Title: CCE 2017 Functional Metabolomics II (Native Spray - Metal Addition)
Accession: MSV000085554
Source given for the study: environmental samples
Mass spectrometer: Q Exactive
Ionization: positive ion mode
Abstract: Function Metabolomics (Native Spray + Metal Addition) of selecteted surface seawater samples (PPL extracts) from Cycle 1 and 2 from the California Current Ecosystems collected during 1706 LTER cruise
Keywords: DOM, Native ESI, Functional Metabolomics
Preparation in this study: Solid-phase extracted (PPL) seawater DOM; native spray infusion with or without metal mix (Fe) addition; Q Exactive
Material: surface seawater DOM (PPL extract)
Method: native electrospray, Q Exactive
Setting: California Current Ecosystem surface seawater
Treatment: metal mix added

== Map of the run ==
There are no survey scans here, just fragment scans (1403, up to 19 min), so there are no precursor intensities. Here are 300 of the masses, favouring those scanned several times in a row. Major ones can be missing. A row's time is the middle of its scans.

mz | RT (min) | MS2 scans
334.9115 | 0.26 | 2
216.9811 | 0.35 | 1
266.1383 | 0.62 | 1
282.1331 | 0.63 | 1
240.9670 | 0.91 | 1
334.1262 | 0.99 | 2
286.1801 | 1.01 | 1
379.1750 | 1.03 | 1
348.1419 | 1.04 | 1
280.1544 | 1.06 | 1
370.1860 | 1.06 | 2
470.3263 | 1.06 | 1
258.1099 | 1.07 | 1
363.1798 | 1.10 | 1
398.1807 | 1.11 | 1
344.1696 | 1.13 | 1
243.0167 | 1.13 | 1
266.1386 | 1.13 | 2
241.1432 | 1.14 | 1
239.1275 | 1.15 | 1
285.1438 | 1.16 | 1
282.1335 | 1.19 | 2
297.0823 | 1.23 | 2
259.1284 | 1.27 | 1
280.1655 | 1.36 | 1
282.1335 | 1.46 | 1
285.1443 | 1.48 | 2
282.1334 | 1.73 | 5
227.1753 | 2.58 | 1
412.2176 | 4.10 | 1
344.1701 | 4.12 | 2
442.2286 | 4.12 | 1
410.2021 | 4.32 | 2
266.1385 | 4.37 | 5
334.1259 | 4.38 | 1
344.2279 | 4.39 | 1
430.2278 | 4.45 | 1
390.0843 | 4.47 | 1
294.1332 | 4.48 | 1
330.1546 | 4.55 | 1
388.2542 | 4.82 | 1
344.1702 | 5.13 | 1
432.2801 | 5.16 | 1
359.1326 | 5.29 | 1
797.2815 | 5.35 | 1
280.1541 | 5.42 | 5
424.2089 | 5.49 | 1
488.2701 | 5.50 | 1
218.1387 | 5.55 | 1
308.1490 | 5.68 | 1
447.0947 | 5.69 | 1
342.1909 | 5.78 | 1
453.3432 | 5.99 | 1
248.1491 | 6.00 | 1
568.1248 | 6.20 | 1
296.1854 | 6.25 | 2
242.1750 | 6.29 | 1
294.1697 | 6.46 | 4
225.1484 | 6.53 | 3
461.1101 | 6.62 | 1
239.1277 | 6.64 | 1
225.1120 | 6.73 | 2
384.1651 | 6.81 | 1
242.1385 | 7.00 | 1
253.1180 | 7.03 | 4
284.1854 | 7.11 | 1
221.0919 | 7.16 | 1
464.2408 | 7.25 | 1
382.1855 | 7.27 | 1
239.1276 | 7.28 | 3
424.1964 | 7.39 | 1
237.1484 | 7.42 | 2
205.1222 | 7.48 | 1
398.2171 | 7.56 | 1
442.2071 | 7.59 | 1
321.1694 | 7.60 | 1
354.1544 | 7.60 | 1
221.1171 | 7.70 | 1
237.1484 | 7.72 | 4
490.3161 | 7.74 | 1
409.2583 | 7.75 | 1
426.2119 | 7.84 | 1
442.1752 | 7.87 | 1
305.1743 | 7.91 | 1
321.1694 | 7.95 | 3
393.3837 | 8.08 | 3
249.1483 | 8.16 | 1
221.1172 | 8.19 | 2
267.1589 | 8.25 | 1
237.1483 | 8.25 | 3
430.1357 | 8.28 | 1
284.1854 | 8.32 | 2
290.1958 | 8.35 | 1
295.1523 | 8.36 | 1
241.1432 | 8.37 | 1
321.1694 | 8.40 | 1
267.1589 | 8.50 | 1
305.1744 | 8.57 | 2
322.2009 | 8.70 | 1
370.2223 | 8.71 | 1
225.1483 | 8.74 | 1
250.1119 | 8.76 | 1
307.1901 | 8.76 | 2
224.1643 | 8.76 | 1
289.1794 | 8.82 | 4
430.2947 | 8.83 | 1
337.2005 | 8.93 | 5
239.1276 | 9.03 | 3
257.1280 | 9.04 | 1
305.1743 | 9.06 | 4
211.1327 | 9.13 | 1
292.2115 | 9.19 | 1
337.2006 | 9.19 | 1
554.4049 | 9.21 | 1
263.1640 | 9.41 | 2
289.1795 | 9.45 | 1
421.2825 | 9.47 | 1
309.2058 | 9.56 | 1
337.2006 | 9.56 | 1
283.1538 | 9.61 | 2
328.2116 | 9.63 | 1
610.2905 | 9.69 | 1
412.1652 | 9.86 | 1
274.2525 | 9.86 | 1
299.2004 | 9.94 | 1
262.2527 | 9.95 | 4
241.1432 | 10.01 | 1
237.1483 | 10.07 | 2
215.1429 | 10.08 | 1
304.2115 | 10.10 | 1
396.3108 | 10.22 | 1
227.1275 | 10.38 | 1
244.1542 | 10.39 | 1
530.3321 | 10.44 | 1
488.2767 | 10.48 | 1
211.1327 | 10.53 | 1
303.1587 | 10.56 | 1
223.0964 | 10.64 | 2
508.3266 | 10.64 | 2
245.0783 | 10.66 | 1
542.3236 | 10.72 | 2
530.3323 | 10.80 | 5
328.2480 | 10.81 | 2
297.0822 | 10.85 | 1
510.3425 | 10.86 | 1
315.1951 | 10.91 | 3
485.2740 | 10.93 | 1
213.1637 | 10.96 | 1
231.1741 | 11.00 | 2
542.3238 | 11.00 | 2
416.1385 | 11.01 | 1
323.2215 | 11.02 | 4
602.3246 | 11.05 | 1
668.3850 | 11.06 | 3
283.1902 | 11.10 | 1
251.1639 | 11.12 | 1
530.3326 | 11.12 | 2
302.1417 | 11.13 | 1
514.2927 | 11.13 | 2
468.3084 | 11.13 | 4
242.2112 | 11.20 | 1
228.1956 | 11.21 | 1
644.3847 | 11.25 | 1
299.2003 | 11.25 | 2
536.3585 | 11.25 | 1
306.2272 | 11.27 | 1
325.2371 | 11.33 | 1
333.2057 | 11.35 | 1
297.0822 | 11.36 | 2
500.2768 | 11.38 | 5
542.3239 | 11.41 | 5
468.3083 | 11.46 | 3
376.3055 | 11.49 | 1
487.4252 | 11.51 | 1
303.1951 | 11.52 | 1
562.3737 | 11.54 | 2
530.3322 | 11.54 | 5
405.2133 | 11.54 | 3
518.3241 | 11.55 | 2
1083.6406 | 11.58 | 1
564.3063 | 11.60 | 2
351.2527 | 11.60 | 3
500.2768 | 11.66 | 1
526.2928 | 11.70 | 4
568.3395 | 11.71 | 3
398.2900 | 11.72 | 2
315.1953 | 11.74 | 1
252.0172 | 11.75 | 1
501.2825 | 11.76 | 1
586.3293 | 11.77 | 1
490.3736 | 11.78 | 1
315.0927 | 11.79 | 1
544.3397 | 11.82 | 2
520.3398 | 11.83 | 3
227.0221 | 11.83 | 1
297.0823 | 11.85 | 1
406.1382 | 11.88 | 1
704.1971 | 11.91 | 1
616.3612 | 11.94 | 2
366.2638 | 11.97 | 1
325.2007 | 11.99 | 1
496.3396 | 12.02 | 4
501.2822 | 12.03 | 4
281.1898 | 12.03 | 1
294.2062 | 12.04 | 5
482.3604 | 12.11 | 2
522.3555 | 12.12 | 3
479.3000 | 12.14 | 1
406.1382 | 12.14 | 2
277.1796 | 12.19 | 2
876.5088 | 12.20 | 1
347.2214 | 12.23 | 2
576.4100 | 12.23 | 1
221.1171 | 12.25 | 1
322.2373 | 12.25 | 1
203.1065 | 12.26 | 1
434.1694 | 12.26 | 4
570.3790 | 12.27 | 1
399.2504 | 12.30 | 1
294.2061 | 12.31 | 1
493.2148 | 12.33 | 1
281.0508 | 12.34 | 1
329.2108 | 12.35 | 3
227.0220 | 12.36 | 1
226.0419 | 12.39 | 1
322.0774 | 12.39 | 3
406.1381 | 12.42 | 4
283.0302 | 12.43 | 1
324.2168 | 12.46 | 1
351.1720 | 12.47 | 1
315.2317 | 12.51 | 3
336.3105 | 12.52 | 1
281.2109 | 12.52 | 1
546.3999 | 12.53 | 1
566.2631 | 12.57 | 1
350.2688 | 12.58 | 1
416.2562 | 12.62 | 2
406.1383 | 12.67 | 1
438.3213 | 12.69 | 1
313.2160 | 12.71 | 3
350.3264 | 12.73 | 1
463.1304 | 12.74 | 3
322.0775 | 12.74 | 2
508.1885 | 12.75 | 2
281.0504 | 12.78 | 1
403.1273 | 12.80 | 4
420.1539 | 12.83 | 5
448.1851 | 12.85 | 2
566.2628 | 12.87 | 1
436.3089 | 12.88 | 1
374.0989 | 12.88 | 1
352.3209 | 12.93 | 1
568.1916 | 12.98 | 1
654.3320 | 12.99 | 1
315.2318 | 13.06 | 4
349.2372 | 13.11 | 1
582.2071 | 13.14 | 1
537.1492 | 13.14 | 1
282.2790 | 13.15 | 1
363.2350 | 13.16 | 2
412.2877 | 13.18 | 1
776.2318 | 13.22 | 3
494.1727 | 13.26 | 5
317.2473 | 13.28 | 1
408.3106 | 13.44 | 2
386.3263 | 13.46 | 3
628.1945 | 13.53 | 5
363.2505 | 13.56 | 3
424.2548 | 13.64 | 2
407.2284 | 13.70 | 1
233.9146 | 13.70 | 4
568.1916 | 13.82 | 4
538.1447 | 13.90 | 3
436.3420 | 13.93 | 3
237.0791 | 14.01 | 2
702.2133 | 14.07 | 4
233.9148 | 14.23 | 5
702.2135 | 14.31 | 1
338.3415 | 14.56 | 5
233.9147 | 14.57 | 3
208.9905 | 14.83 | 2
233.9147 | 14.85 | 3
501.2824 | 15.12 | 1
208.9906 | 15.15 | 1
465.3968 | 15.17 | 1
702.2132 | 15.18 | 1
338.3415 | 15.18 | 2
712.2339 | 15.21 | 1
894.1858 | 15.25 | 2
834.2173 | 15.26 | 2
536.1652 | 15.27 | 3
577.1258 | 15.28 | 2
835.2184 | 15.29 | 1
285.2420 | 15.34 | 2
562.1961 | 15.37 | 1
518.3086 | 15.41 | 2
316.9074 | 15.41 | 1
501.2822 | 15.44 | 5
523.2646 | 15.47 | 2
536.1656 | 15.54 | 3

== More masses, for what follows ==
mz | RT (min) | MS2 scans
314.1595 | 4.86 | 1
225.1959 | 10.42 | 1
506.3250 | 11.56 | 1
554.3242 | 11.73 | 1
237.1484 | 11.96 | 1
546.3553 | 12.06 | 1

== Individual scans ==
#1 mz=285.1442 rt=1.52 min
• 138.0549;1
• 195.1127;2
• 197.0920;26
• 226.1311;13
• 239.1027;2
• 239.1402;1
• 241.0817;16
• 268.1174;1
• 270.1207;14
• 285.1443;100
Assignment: C13H20N2O5, seen as [M+H]+. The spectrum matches Palythene, CC=CNC1=C(OC)C(=NCC(=O)O)CC(O)(CO)C1 (MSI level 2). Alternative with the same formula: CCC=NC1=C(OC)C(=NCC(=O)O)CC(O)(CO)C1. Belongs to Carboxylic acids and derivatives.
Assigned peaks:
138.0549: C7H8NO2+
195.1127: C10H15N2O2+ loss of C3H6O3
197.0920: C9H13N2O3+ loss of C4H8O2
226.1311: C11H18N2O3+•
239.1027: C11H15N2O4+ loss of C2H6O
241.0817: C10H13N2O5+ loss of C3H8
285.1443: C13H21N2O5+ (precursor)

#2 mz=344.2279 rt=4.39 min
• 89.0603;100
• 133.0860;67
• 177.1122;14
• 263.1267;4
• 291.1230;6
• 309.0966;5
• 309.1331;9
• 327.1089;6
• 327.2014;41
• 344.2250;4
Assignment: [M+NH4]+ of C14H30O8; probably heptaethylene glycol, OCCOCCOCCOCCOCCOCCOCCO or a near isomer.
Chance of each structure for C14H30O8 [M+NH4]+:
heptaethylene glycol, OCCOCCOCCOCCOCCOCCOCCO 0.14
not listed 0.86
Assigned peaks:
89.0603: C4H9O2+
177.1122: C8H17O4+
327.2014: C14H31O8+ loss of NH3
344.2250: C14H34NO8+ (precursor)

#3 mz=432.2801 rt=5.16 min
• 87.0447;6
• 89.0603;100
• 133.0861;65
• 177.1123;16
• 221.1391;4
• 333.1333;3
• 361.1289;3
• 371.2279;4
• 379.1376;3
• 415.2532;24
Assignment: Likely Nonaethylene glycol, OCCOCCOCCOCCOCCOCCOCCOCCOCCO (C18H38O10, [M+NH4]+). Class: Organooxygen compounds.
Chance of each structure for C18H38O10 [M+NH4]+:
Nonaethylene glycol, OCCOCCOCCOCCOCCOCCOCCOCCOCCO 0.86
not listed 0.14
Assigned peaks:
87.0447: C4H7O2+
89.0603: C4H9O2+
177.1123: C8H17O4+

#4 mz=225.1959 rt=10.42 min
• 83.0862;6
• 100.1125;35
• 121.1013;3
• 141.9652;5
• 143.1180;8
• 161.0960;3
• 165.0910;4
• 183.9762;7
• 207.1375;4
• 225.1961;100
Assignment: [M+H]+ of C13H24N2O; best candidate, uncertain: Dicyclohexylurea, O=C(NC1CCCCC1)NC1CCCCC1.
Chance of each structure for C13H24N2O [M+H]+:
Dicyclohexylurea, O=C(NC1CCCCC1)NC1CCCCC1 0.58
not listed 0.42
Assigned peaks:
83.0862: C6H11+
100.1125: C6H14N+
143.1180: C7H15N2O+ loss of C6H10
225.1961: C13H25N2O+ (precursor)

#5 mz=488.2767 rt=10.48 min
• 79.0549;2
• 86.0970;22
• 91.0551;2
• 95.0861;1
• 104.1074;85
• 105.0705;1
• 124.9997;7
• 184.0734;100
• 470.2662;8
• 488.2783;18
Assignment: [M+H]+ of LPC 16:4, C24H42NO7P (rule-based lipid annotation).
Assigned peaks:
86.0970: C5H12N+
104.1074: C5H14NO+
124.9997: C2H6O4P+
184.0734: C5H15NO4P+
488.2783: C24H43NO7P+ (precursor)

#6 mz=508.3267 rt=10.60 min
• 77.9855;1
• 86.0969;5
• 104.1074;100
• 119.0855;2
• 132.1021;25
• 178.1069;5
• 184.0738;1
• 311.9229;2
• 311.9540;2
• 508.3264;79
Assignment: [M+H]+ of C28H45NO7; probably CCC=CCC=CCC=CCC=CCC=CCC(=O)OCC(O)COC(OCC[N+](C)(C)C)C(=O)[O-] or a near isomer.
Assigned peaks:
86.0969: C5H12N+
104.1074: C5H14NO+
132.1021: C6H14NO2+
508.3264: C28H46NO7+ (precursor)

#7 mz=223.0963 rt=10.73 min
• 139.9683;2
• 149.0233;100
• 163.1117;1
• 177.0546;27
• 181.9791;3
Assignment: [M+H]+ of C12H14O4; best candidate, uncertain: Diethyl phthalate, CCOC(=O)c1ccccc1C(=O)OCC.
Chance of each structure for C12H14O4 [M+H]+:
Diethyl phthalate, CCOC(=O)c1ccccc1C(=O)OCC 0.66
Monobutyl phthalate, CCCCOC(=O)c1ccccc1C(=O)O 0.05
not listed 0.29
Assigned peaks:
149.0233: C8H5O3+ loss of C4H10O
177.0546: C10H9O3+ loss of C2H6O

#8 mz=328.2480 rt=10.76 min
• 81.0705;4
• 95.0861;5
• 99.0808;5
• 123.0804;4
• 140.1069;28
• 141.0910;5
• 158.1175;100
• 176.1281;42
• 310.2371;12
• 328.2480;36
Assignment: [M+H]+ of C18H33NO4; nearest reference CC(C)CC1NC(=O)CCCCCCCC(C)OC(=O)CC1O, or a close isomer.
Assigned peaks:
123.0804: C8H11O+
140.1069: C8H14NO+
158.1175: C8H16NO2+
176.1281: C8H18NO3+
328.2480: C18H34NO4+ (precursor)

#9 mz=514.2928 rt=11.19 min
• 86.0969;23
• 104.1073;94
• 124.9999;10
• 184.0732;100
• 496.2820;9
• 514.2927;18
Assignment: [M+H]+ of LPC 18:5, C26H44NO7P (rule-based lipid annotation).
Assigned peaks:
86.0969: C5H12N+
104.1073: C5H14NO+
124.9999: C2H6O4P+
184.0732: C5H15NO4P+
514.2927: C26H45NO7P+ (precursor)

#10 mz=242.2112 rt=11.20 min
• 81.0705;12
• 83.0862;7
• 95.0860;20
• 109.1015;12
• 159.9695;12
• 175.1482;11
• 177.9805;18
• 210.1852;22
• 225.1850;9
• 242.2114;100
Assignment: Tentatively methyl (Z)-13-aminotridec-8-enoate, COC(=O)CCCCCCC=CCCCCN or a related isomer (C14H27NO2, [M+H]+).
Assigned peaks:
81.0705: C6H9+
83.0862: C6H11+
95.0860: C7H11+
109.1015: C8H13+
175.1482: C13H19+
210.1852: C13H24NO+ loss of CH4O
225.1850: C14H25O2+ loss of NH3
242.2114: C14H28NO2+ (precursor)

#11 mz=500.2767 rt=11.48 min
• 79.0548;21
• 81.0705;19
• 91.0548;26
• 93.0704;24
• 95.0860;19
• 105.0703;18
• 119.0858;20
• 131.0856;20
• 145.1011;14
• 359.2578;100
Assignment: LPE 20:5, C25H42NO7P, [M+H]+; lysophosphatidylethanolamine by its class-specific fragments.
Assigned peaks:
79.0548: C6H7+
81.0705: C6H9+
91.0548: C7H7+
93.0704: C7H9+
95.0860: C7H11+
105.0703: C8H9+
119.0858: C9H11+
131.0856: C10H11+

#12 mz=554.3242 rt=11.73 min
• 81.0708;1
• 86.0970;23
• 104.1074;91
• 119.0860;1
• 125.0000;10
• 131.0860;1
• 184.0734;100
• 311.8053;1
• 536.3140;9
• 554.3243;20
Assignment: Lipid: LPC 21:6 (C29H48NO7P, [M+H]+).
Assigned peaks:
86.0970: C5H12N+
104.1074: C5H14NO+
125.0000: C2H6O4P+
184.0734: C5H15NO4P+
536.3140: C29H47NO6P+ loss of H2O
554.3243: C29H49NO7P+ (precursor)

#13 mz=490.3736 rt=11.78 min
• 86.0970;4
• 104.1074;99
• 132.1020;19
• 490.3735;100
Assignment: [M+H]+ of C26H51NO7; probably LDGCC 16:0, CCCCCCCCCCCCCCCC(=O)OCC(O)COC(OCC[N+](C)(C)C)C(=O)[O-] or a near isomer.
Assigned peaks:
104.1074: C5H14NO+
132.1020: C6H14NO2+
490.3735: C26H52NO7+ (precursor)

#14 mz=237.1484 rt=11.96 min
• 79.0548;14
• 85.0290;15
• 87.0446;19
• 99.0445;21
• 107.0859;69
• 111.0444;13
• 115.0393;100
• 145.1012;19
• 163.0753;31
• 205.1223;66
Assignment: Tentatively the lipid FA 13:4;O methyl ester (C14H20O3, [M+H]+).
Assigned peaks:
79.0548: C6H7+
85.0290: C4H5O2+
87.0446: C4H7O2+
99.0445: C5H7O2+
107.0859: C8H11+
111.0444: C6H7O2+
115.0393: C5H7O3+
163.0753: C10H11O2+ loss of C4H10O
205.1223: C13H17O2+ loss of CH4O

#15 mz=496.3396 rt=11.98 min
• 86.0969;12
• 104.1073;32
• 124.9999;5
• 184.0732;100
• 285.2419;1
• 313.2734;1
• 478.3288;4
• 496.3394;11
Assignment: Lipid: LPC 16:0 (C24H50NO7P, [M+H]+).
Assigned peaks:
86.0969: C5H12N+
104.1073: C5H14NO+
124.9999: C2H6O4P+
184.0732: C5H15NO4P+
496.3394: C24H51NO7P+ (precursor)

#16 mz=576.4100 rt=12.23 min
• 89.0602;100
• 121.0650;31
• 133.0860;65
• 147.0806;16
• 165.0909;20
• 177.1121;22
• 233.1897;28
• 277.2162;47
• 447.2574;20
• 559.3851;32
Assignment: [M+NH4]+ of C30H54O9; best candidate, uncertain: Anapoe-X-114, CC(C)(C)CC(C)(C)c1ccc(OCCOCCOCCOCCOCCOCCOCCOCCO)cc1.
Chance of each structure for C30H54O9 [M+NH4]+:
Anapoe-X-114, CC(C)(C)CC(C)(C)c1ccc(OCCOCCOCCOCCOCCOCCOCCOCCO)cc1 0.52
CCCCCCCCc1ccc(OCCOCCOCCOCCOCCOCCOCCOCCO)cc1 0.11
not listed 0.37
Assigned peaks:
89.0602: C4H9O2+
121.0650: C8H9O+
147.0806: C10H11O+
165.0909: C10H13O2+
177.1121: C8H17O4+
277.2162: C18H29O2+
559.3851: C30H55O9+ loss of NH3

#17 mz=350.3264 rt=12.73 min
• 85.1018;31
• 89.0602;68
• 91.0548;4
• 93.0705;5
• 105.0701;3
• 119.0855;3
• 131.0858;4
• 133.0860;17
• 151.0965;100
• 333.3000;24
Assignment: Tentatively 2-[2-(2-tridecoxyethoxy)ethoxy]ethanol, CCCCCCCCCCCCCOCCOCCOCCO or a related isomer (C19H40O4, [M+NH4]+). Class: Organooxygen compounds.
Assigned peaks:
85.1018: C6H13+
91.0548: C7H7+
93.0705: C7H9+
151.0965: C6H15O4+
333.3000: C19H41O4+ loss of NH3

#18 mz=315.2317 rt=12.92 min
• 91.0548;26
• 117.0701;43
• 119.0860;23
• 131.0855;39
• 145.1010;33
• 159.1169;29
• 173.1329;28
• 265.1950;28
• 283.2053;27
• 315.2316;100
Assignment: Tentatively the lipid FA 20:5;O methyl ester (C21H32O3, [M+H-H2O]+).
Assigned peaks:
91.0548: C7H7+
117.0701: C9H9+
119.0860: C9H11+
131.0855: C10H11+
159.1169: C12H15+
173.1329: C13H17+
265.1950: C20H25+
315.2316: C21H31O2+ (precursor)

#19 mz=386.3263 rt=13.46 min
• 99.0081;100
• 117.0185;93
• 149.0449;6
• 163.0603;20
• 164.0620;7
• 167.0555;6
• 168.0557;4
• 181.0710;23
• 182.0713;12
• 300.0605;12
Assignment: Tentatively Octadecyl fumarate, CCCCCCCCCCCCCCCCCCOC(=O)C=CC(=O)O or a related isomer (C22H40O4, [M+NH4]+). Class: Fatty Acyls.
Assigned peaks:
99.0081: C4H3O3+
117.0185: C4H5O4+

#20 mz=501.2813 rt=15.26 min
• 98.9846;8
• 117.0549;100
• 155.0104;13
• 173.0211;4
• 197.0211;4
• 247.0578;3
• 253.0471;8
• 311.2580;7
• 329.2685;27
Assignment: Tentatively the lipid LPG 16:0;O (C22H45O10P, [M+H]+).
Assigned peaks:
98.9846: H4O4P+
117.0549: C5H9O3+
155.0104: C3H8O5P+
173.0211: C3H10O6P+
197.0211: C5H10O6P+
253.0471: C8H14O7P+
311.2580: C19H35O3+
329.2685: C19H37O4+

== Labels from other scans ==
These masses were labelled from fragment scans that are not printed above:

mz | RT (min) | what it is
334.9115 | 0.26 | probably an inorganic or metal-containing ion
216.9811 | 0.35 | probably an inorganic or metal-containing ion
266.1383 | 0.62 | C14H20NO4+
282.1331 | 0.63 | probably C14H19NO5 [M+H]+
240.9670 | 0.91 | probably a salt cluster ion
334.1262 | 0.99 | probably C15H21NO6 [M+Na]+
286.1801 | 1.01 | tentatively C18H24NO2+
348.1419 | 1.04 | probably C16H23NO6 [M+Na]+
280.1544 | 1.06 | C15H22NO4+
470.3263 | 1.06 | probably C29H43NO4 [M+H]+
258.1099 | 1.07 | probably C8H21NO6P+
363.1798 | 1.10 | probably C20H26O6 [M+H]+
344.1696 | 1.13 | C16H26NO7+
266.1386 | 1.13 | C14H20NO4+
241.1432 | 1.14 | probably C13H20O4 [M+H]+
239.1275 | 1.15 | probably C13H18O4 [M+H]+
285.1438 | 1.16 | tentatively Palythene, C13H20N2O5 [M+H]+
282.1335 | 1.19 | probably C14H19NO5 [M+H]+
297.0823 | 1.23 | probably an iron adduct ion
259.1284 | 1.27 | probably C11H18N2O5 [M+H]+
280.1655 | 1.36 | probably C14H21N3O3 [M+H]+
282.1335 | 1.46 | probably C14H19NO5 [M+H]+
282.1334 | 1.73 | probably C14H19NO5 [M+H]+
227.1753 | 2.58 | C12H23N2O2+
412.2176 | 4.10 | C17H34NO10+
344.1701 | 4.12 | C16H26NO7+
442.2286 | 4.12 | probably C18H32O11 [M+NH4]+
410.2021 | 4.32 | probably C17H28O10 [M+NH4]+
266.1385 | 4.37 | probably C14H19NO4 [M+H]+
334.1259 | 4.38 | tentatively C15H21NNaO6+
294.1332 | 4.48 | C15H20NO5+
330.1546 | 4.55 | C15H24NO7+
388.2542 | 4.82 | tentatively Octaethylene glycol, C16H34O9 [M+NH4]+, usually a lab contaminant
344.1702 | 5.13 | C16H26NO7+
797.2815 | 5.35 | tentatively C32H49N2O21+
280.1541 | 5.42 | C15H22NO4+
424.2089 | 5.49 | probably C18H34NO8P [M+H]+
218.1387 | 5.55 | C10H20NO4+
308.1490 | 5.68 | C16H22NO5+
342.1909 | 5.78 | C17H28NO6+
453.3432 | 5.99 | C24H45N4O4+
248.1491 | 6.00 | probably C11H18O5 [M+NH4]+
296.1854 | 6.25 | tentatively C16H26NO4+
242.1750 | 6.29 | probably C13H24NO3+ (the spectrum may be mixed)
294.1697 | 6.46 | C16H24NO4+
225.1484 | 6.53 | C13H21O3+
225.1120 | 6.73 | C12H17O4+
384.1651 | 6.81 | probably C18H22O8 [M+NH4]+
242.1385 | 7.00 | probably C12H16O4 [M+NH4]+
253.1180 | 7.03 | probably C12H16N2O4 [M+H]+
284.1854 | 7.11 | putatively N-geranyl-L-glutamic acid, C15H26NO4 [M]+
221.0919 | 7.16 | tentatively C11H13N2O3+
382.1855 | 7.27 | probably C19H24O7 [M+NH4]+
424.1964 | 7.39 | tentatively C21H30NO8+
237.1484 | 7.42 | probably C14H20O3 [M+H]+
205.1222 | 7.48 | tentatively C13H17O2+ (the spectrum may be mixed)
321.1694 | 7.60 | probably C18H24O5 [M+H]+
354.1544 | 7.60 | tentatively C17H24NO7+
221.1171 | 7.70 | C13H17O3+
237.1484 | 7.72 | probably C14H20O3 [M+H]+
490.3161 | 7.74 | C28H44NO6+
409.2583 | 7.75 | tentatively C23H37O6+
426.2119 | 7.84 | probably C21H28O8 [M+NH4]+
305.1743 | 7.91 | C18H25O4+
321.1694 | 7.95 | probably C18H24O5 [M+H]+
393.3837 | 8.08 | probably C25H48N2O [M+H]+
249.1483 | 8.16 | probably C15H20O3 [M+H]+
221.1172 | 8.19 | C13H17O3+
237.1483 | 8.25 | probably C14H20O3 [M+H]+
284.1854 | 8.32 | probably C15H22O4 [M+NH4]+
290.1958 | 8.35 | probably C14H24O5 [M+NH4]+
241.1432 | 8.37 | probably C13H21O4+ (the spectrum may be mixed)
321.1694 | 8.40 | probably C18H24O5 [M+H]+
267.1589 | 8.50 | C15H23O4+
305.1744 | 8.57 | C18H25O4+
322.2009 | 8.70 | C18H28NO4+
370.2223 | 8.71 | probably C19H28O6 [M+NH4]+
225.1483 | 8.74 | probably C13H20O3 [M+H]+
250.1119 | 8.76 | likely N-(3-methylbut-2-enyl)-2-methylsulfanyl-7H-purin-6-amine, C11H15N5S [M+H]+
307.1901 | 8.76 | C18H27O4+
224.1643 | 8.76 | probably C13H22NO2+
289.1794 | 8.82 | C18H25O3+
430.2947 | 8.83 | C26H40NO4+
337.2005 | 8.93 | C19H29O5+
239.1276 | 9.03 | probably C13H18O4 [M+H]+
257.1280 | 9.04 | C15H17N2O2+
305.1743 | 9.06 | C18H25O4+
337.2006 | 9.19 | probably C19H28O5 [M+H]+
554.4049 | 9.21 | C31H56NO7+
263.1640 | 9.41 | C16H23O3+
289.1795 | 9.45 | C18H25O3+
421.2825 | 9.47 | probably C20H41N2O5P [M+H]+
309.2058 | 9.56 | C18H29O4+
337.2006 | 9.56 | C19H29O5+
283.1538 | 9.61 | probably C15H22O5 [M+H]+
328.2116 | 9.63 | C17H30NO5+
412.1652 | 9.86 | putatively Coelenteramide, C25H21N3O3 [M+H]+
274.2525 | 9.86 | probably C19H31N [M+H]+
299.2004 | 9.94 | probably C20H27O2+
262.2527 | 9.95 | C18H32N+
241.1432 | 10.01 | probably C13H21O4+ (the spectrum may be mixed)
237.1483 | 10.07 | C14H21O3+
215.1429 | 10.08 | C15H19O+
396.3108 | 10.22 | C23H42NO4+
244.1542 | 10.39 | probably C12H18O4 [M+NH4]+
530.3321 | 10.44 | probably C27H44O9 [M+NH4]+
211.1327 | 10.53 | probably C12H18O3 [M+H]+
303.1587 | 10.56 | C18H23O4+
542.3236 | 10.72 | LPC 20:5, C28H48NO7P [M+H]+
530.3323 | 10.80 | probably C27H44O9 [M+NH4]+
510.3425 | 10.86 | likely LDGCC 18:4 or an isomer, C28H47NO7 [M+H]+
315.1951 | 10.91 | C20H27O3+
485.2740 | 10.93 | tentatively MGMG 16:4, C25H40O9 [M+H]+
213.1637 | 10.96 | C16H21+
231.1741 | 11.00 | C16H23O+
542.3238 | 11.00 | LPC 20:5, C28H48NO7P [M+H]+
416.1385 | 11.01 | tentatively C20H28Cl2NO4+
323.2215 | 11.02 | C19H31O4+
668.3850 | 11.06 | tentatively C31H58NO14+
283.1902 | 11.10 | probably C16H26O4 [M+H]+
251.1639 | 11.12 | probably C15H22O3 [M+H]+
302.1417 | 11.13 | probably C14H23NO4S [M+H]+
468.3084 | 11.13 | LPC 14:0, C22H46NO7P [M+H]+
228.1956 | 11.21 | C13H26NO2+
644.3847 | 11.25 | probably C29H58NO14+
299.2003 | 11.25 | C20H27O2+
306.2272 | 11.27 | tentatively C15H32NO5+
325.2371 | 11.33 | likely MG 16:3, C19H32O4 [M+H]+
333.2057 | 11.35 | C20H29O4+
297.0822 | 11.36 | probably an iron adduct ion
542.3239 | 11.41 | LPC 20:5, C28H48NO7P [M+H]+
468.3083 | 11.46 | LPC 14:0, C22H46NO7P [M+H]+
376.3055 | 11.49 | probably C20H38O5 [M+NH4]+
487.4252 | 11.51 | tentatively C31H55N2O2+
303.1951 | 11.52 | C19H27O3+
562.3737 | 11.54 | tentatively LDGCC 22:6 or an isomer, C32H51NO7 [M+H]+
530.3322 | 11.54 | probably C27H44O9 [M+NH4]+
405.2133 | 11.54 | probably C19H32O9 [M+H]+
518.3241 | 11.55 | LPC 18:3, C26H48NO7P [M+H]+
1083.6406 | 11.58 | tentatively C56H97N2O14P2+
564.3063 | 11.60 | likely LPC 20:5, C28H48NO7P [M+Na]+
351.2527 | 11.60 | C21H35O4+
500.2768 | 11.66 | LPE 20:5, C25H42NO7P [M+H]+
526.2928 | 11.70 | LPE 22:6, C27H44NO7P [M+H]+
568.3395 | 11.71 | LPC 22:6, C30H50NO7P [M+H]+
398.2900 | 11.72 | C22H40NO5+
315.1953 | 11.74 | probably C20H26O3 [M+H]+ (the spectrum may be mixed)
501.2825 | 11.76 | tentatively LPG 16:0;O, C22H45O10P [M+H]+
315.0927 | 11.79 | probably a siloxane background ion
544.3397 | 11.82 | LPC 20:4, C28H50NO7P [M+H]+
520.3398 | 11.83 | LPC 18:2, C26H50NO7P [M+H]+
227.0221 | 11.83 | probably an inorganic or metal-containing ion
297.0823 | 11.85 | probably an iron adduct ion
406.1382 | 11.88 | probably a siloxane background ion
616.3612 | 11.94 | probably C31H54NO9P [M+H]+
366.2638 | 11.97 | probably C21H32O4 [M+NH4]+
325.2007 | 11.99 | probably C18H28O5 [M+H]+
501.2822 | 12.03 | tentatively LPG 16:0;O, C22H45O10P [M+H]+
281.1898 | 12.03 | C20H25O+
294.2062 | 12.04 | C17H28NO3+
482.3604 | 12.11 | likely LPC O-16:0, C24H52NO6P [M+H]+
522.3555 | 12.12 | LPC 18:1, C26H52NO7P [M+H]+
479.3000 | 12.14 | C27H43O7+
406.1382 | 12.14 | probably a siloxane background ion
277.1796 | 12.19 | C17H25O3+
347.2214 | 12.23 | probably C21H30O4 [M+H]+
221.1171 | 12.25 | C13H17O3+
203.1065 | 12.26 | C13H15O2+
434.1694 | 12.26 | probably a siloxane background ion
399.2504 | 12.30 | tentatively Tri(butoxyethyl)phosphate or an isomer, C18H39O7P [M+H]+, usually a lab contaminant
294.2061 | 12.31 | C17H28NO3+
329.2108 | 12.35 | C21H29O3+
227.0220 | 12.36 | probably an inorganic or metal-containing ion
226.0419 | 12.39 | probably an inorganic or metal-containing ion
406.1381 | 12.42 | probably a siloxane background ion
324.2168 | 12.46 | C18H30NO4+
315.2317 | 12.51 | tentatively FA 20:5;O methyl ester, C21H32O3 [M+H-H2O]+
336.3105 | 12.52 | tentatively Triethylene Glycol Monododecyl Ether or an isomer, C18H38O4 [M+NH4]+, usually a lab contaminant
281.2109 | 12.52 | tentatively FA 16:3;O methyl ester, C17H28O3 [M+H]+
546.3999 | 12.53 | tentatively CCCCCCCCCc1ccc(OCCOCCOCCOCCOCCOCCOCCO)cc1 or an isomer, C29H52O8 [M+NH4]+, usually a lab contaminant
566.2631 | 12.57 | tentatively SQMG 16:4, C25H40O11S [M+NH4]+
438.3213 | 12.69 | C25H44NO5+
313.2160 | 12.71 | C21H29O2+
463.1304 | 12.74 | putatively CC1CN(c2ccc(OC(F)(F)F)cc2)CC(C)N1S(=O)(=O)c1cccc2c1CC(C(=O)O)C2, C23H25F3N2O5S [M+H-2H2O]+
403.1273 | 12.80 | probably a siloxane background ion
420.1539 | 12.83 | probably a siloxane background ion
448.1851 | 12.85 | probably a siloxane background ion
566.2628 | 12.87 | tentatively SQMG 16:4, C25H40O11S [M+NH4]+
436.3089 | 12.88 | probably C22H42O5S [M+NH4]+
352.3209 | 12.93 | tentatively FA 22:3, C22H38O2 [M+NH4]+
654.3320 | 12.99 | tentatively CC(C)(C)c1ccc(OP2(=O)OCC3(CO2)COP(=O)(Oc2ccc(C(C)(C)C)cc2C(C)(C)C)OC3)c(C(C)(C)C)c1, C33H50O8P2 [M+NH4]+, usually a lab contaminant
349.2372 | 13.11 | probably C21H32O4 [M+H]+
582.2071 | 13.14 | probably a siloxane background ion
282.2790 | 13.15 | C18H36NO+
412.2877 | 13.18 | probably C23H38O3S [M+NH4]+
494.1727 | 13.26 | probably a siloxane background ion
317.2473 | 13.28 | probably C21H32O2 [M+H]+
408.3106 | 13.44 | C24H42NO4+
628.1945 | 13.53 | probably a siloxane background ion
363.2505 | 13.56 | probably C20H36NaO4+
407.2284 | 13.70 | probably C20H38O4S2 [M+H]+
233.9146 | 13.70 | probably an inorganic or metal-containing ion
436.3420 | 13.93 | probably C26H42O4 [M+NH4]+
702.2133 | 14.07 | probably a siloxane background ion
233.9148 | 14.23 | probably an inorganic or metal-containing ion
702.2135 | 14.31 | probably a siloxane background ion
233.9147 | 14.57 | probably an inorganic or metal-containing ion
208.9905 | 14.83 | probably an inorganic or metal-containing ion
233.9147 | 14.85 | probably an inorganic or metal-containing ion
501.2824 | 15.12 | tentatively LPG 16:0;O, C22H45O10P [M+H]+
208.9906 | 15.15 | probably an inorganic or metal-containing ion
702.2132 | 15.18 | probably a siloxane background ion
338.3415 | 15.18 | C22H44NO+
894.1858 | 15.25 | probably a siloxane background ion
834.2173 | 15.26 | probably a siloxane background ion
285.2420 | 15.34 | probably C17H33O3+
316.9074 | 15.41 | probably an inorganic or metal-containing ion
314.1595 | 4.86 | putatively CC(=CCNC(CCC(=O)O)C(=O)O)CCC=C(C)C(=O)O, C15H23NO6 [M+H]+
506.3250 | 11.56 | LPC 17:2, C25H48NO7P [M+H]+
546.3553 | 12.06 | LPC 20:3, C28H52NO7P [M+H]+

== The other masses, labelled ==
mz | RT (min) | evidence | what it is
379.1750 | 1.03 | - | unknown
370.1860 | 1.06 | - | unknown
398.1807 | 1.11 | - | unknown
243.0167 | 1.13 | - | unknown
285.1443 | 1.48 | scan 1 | putatively Palythene or an isomer, C13H20N2O5 [M+H]+
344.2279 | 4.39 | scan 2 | likely heptaethylene glycol or an isomer, C14H30O8 [M+NH4]+, usually a lab contaminant
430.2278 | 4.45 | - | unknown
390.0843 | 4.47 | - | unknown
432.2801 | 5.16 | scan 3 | likely Nonaethylene glycol, C18H38O10 [M+NH4]+, usually a lab contaminant
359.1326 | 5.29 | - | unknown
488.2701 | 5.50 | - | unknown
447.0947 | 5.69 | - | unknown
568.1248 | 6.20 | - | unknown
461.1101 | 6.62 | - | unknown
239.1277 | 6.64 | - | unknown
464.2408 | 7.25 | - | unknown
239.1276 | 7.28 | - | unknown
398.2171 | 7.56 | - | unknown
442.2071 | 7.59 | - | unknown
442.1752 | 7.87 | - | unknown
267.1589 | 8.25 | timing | probably [M+H]+ of the molecule that gives 284.1854 (C15H22O4)
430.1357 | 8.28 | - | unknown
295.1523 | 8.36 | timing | probably [M+Na]+ of the molecule that gives 290.1958 (C14H24O5)
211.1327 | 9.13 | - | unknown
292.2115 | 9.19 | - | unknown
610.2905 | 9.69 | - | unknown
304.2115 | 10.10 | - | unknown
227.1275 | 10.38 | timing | probably [M+H]+ of the molecule that gives 244.1542 (C12H18O4)
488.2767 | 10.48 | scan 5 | LPC 16:4, C24H42NO7P [M+H]+
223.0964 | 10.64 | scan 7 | tentatively Diethyl phthalate, C12H14O4 [M+H]+, usually a lab contaminant
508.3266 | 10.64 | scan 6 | likely CCC=CCC=CCC=CCC=CCC=CCC(=O)OCC(O)COC(OCC[N+](C)(C)C)C(=O)[O-] or an isomer, C28H45NO7 [M+H]+
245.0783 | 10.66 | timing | probably [M+Na]+ of the molecule that gives 223.0964 (tentatively Diethyl phthalate), usually a lab contaminant
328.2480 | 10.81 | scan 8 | tentatively CC(C)CC1NC(=O)CCCCCCCC(C)OC(=O)CC1O or an isomer, C18H33NO4 [M+H]+
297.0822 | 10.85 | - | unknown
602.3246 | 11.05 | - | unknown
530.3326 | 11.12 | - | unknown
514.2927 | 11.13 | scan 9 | LPC 18:5, C26H44NO7P [M+H]+
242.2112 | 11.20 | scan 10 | tentatively methyl (Z)-13-aminotridec-8-enoate or an isomer, C14H27NO2 [M+H]+
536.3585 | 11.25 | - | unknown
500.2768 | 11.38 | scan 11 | LPE 20:5, C25H42NO7P [M+H]+
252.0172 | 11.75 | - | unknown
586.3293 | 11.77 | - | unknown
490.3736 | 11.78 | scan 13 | likely LDGCC 16:0 or an isomer, C26H51NO7 [M+H]+
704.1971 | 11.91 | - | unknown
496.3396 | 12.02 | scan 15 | LPC 16:0, C24H50NO7P [M+H]+
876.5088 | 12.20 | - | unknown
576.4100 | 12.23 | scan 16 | tentatively Anapoe-X-114, C30H54O9 [M+NH4]+, usually a lab contaminant
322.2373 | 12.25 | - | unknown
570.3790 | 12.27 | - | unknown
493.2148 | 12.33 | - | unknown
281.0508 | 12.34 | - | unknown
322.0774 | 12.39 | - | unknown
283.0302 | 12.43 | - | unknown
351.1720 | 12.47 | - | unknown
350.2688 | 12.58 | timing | probably [M+NH4]+ of the molecule that gives 315.2317 (tentatively FA 20:5;O methyl ester)
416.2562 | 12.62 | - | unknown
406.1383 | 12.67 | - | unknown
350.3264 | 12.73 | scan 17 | tentatively 2-[2-(2-tridecoxyethoxy)ethoxy]ethanol or an isomer, C19H40O4 [M+NH4]+, usually a lab contaminant
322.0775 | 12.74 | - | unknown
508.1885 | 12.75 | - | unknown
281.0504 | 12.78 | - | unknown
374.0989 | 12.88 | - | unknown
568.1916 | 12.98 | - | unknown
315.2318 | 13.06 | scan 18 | tentatively FA 20:5;O methyl ester, C21H32O3 [M+H-H2O]+
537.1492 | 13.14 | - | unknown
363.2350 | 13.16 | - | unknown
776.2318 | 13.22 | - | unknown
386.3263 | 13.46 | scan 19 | tentatively Octadecyl fumarate or an isomer, C22H40O4 [M+NH4]+, usually a lab contaminant
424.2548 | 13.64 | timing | probably [M+NH4]+ of the molecule that gives 407.2284 (C20H38O4S2)
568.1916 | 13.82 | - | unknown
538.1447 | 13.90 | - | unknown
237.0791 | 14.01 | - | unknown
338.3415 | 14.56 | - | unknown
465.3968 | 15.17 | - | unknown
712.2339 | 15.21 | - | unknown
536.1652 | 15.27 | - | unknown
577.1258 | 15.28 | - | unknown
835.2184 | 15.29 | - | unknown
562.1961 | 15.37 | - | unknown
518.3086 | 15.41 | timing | probably [M+NH4]+ of the molecule that gives 501.2822 (tentatively LPG 16:0;O)
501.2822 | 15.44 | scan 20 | tentatively LPG 16:0;O, C22H45O10P [M+H]+
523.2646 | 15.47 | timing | probably [M+Na]+ of the molecule that gives 501.2822 (tentatively LPG 16:0;O)
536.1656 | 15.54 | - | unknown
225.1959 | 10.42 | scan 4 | tentatively Dicyclohexylurea, C13H24N2O [M+H]+, usually a lab contaminant
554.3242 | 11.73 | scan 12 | LPC 21:6, C29H48NO7P [M+H]+
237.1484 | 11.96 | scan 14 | tentatively FA 13:4;O methyl ester, C14H20O3 [M+H]+

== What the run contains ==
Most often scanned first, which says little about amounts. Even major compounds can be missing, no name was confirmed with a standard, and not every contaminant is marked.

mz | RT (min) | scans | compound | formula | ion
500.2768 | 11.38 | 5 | LPE 20:5 | C25H42NO7P | [M+H]+
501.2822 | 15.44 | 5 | tentatively LPG 16:0;O | C22H45O10P | [M+H]+
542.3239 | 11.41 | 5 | LPC 20:5 | C28H48NO7P | [M+H]+
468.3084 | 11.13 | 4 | LPC 14:0 | C22H46NO7P | [M+H]+
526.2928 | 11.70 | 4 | LPE 22:6 | C27H44NO7P | [M+H]+
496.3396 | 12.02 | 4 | LPC 16:0 | C24H50NO7P | [M+H]+
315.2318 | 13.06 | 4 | tentatively FA 20:5;O methyl ester | C21H32O3 | [M+H-H2O]+
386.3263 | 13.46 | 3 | tentatively Octadecyl fumarate or an isomer, usually a lab contaminant | C22H40O4 | [M+NH4]+
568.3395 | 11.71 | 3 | LPC 22:6 | C30H50NO7P | [M+H]+
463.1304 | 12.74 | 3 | putatively CC1CN(c2ccc(OC(F)(F)F)cc2)CC(C)N1S(=O)(=O)c1cccc2c1CC(C(=O)O)C2 | C23H25F3N2O5S | [M+H-2H2O]+
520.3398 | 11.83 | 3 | LPC 18:2 | C26H50NO7P | [M+H]+
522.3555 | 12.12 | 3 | LPC 18:1 | C26H52NO7P | [M+H]+
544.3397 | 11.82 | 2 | LPC 20:4 | C28H50NO7P | [M+H]+
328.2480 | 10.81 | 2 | tentatively CC(C)CC1NC(=O)CCCCCCCC(C)OC(=O)CC1O or an isomer | C18H33NO4 | [M+H]+
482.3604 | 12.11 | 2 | likely LPC O-16:0 | C24H52NO6P | [M+H]+
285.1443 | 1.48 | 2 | putatively Palythene or an isomer | C13H20N2O5 | [M+H]+
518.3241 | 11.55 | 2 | LPC 18:3 | C26H48NO7P | [M+H]+
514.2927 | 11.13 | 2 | LPC 18:5 | C26H44NO7P | [M+H]+
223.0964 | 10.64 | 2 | tentatively Diethyl phthalate, usually a lab contaminant | C12H14O4 | [M+H]+
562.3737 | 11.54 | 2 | tentatively LDGCC 22:6 or an isomer | C32H51NO7 | [M+H]+
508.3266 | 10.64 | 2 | likely CCC=CCC=CCC=CCC=CCC=CCC(=O)OCC(O)COC(OCC[N+](C)(C)C)C(=O)[O-] or an isomer | C28H45NO7 | [M+H]+
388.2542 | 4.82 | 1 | tentatively Octaethylene glycol, usually a lab contaminant | C16H34O9 | [M+NH4]+
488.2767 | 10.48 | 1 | LPC 16:4 | C24H42NO7P | [M+H]+
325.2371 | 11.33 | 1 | likely MG 16:3 | C19H32O4 | [M+H]+
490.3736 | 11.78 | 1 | likely LDGCC 16:0 or an isomer | C26H51NO7 | [M+H]+
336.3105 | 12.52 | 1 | tentatively Triethylene Glycol Monododecyl Ether or an isomer, usually a lab contaminant | C18H38O4 | [M+NH4]+
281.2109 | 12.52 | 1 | tentatively FA 16:3;O methyl ester | C17H28O3 | [M+H]+
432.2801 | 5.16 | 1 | likely Nonaethylene glycol, usually a lab contaminant | C18H38O10 | [M+NH4]+
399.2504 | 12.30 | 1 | tentatively Tri(butoxyethyl)phosphate or an isomer, usually a lab contaminant | C18H39O7P | [M+H]+
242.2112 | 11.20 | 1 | tentatively methyl (Z)-13-aminotridec-8-enoate or an isomer | C14H27NO2 | [M+H]+
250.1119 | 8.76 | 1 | likely N-(3-methylbut-2-enyl)-2-methylsulfanyl-7H-purin-6-amine | C11H15N5S | [M+H]+
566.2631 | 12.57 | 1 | tentatively SQMG 16:4 | C25H40O11S | [M+NH4]+
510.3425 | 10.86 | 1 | likely LDGCC 18:4 or an isomer | C28H47NO7 | [M+H]+
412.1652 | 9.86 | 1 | putatively Coelenteramide | C25H21N3O3 | [M+H]+
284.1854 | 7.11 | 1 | putatively N-geranyl-L-glutamic acid | C15H26NO4 | [M]+
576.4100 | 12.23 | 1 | tentatively Anapoe-X-114, usually a lab contaminant | C30H54O9 | [M+NH4]+
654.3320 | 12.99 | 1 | tentatively CC(C)(C)c1ccc(OP2(=O)OCC3(CO2)COP(=O)(Oc2ccc(C(C)(C)C)cc2C(C)(C)C)OC3)c(C(C)(C)C)c1, usually a lab contaminant | C33H50O8P2 | [M+NH4]+
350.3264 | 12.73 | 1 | tentatively 2-[2-(2-tridecoxyethoxy)ethoxy]ethanol or an isomer, usually a lab contaminant | C19H40O4 | [M+NH4]+
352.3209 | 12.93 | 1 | tentatively FA 22:3 | C22H38O2 | [M+NH4]+
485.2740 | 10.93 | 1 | tentatively MGMG 16:4 | C25H40O9 | [M+H]+
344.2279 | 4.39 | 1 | likely heptaethylene glycol or an isomer, usually a lab contaminant | C14H30O8 | [M+NH4]+
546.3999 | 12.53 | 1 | tentatively CCCCCCCCCc1ccc(OCCOCCOCCOCCOCCOCCOCCO)cc1 or an isomer, usually a lab contaminant | C29H52O8 | [M+NH4]+
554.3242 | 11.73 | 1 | LPC 21:6 | C29H48NO7P | [M+H]+
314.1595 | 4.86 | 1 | putatively CC(=CCNC(CCC(=O)O)C(=O)O)CCC=C(C)C(=O)O | C15H23NO6 | [M+H]+
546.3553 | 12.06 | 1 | LPC 20:3 | C28H52NO7P | [M+H]+
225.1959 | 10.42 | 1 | tentatively Dicyclohexylurea, usually a lab contaminant | C13H24N2O | [M+H]+
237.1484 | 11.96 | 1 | tentatively FA 13:4;O methyl ester | C14H20O3 | [M+H]+
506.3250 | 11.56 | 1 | LPC 17:2 | C25H48NO7P | [M+H]+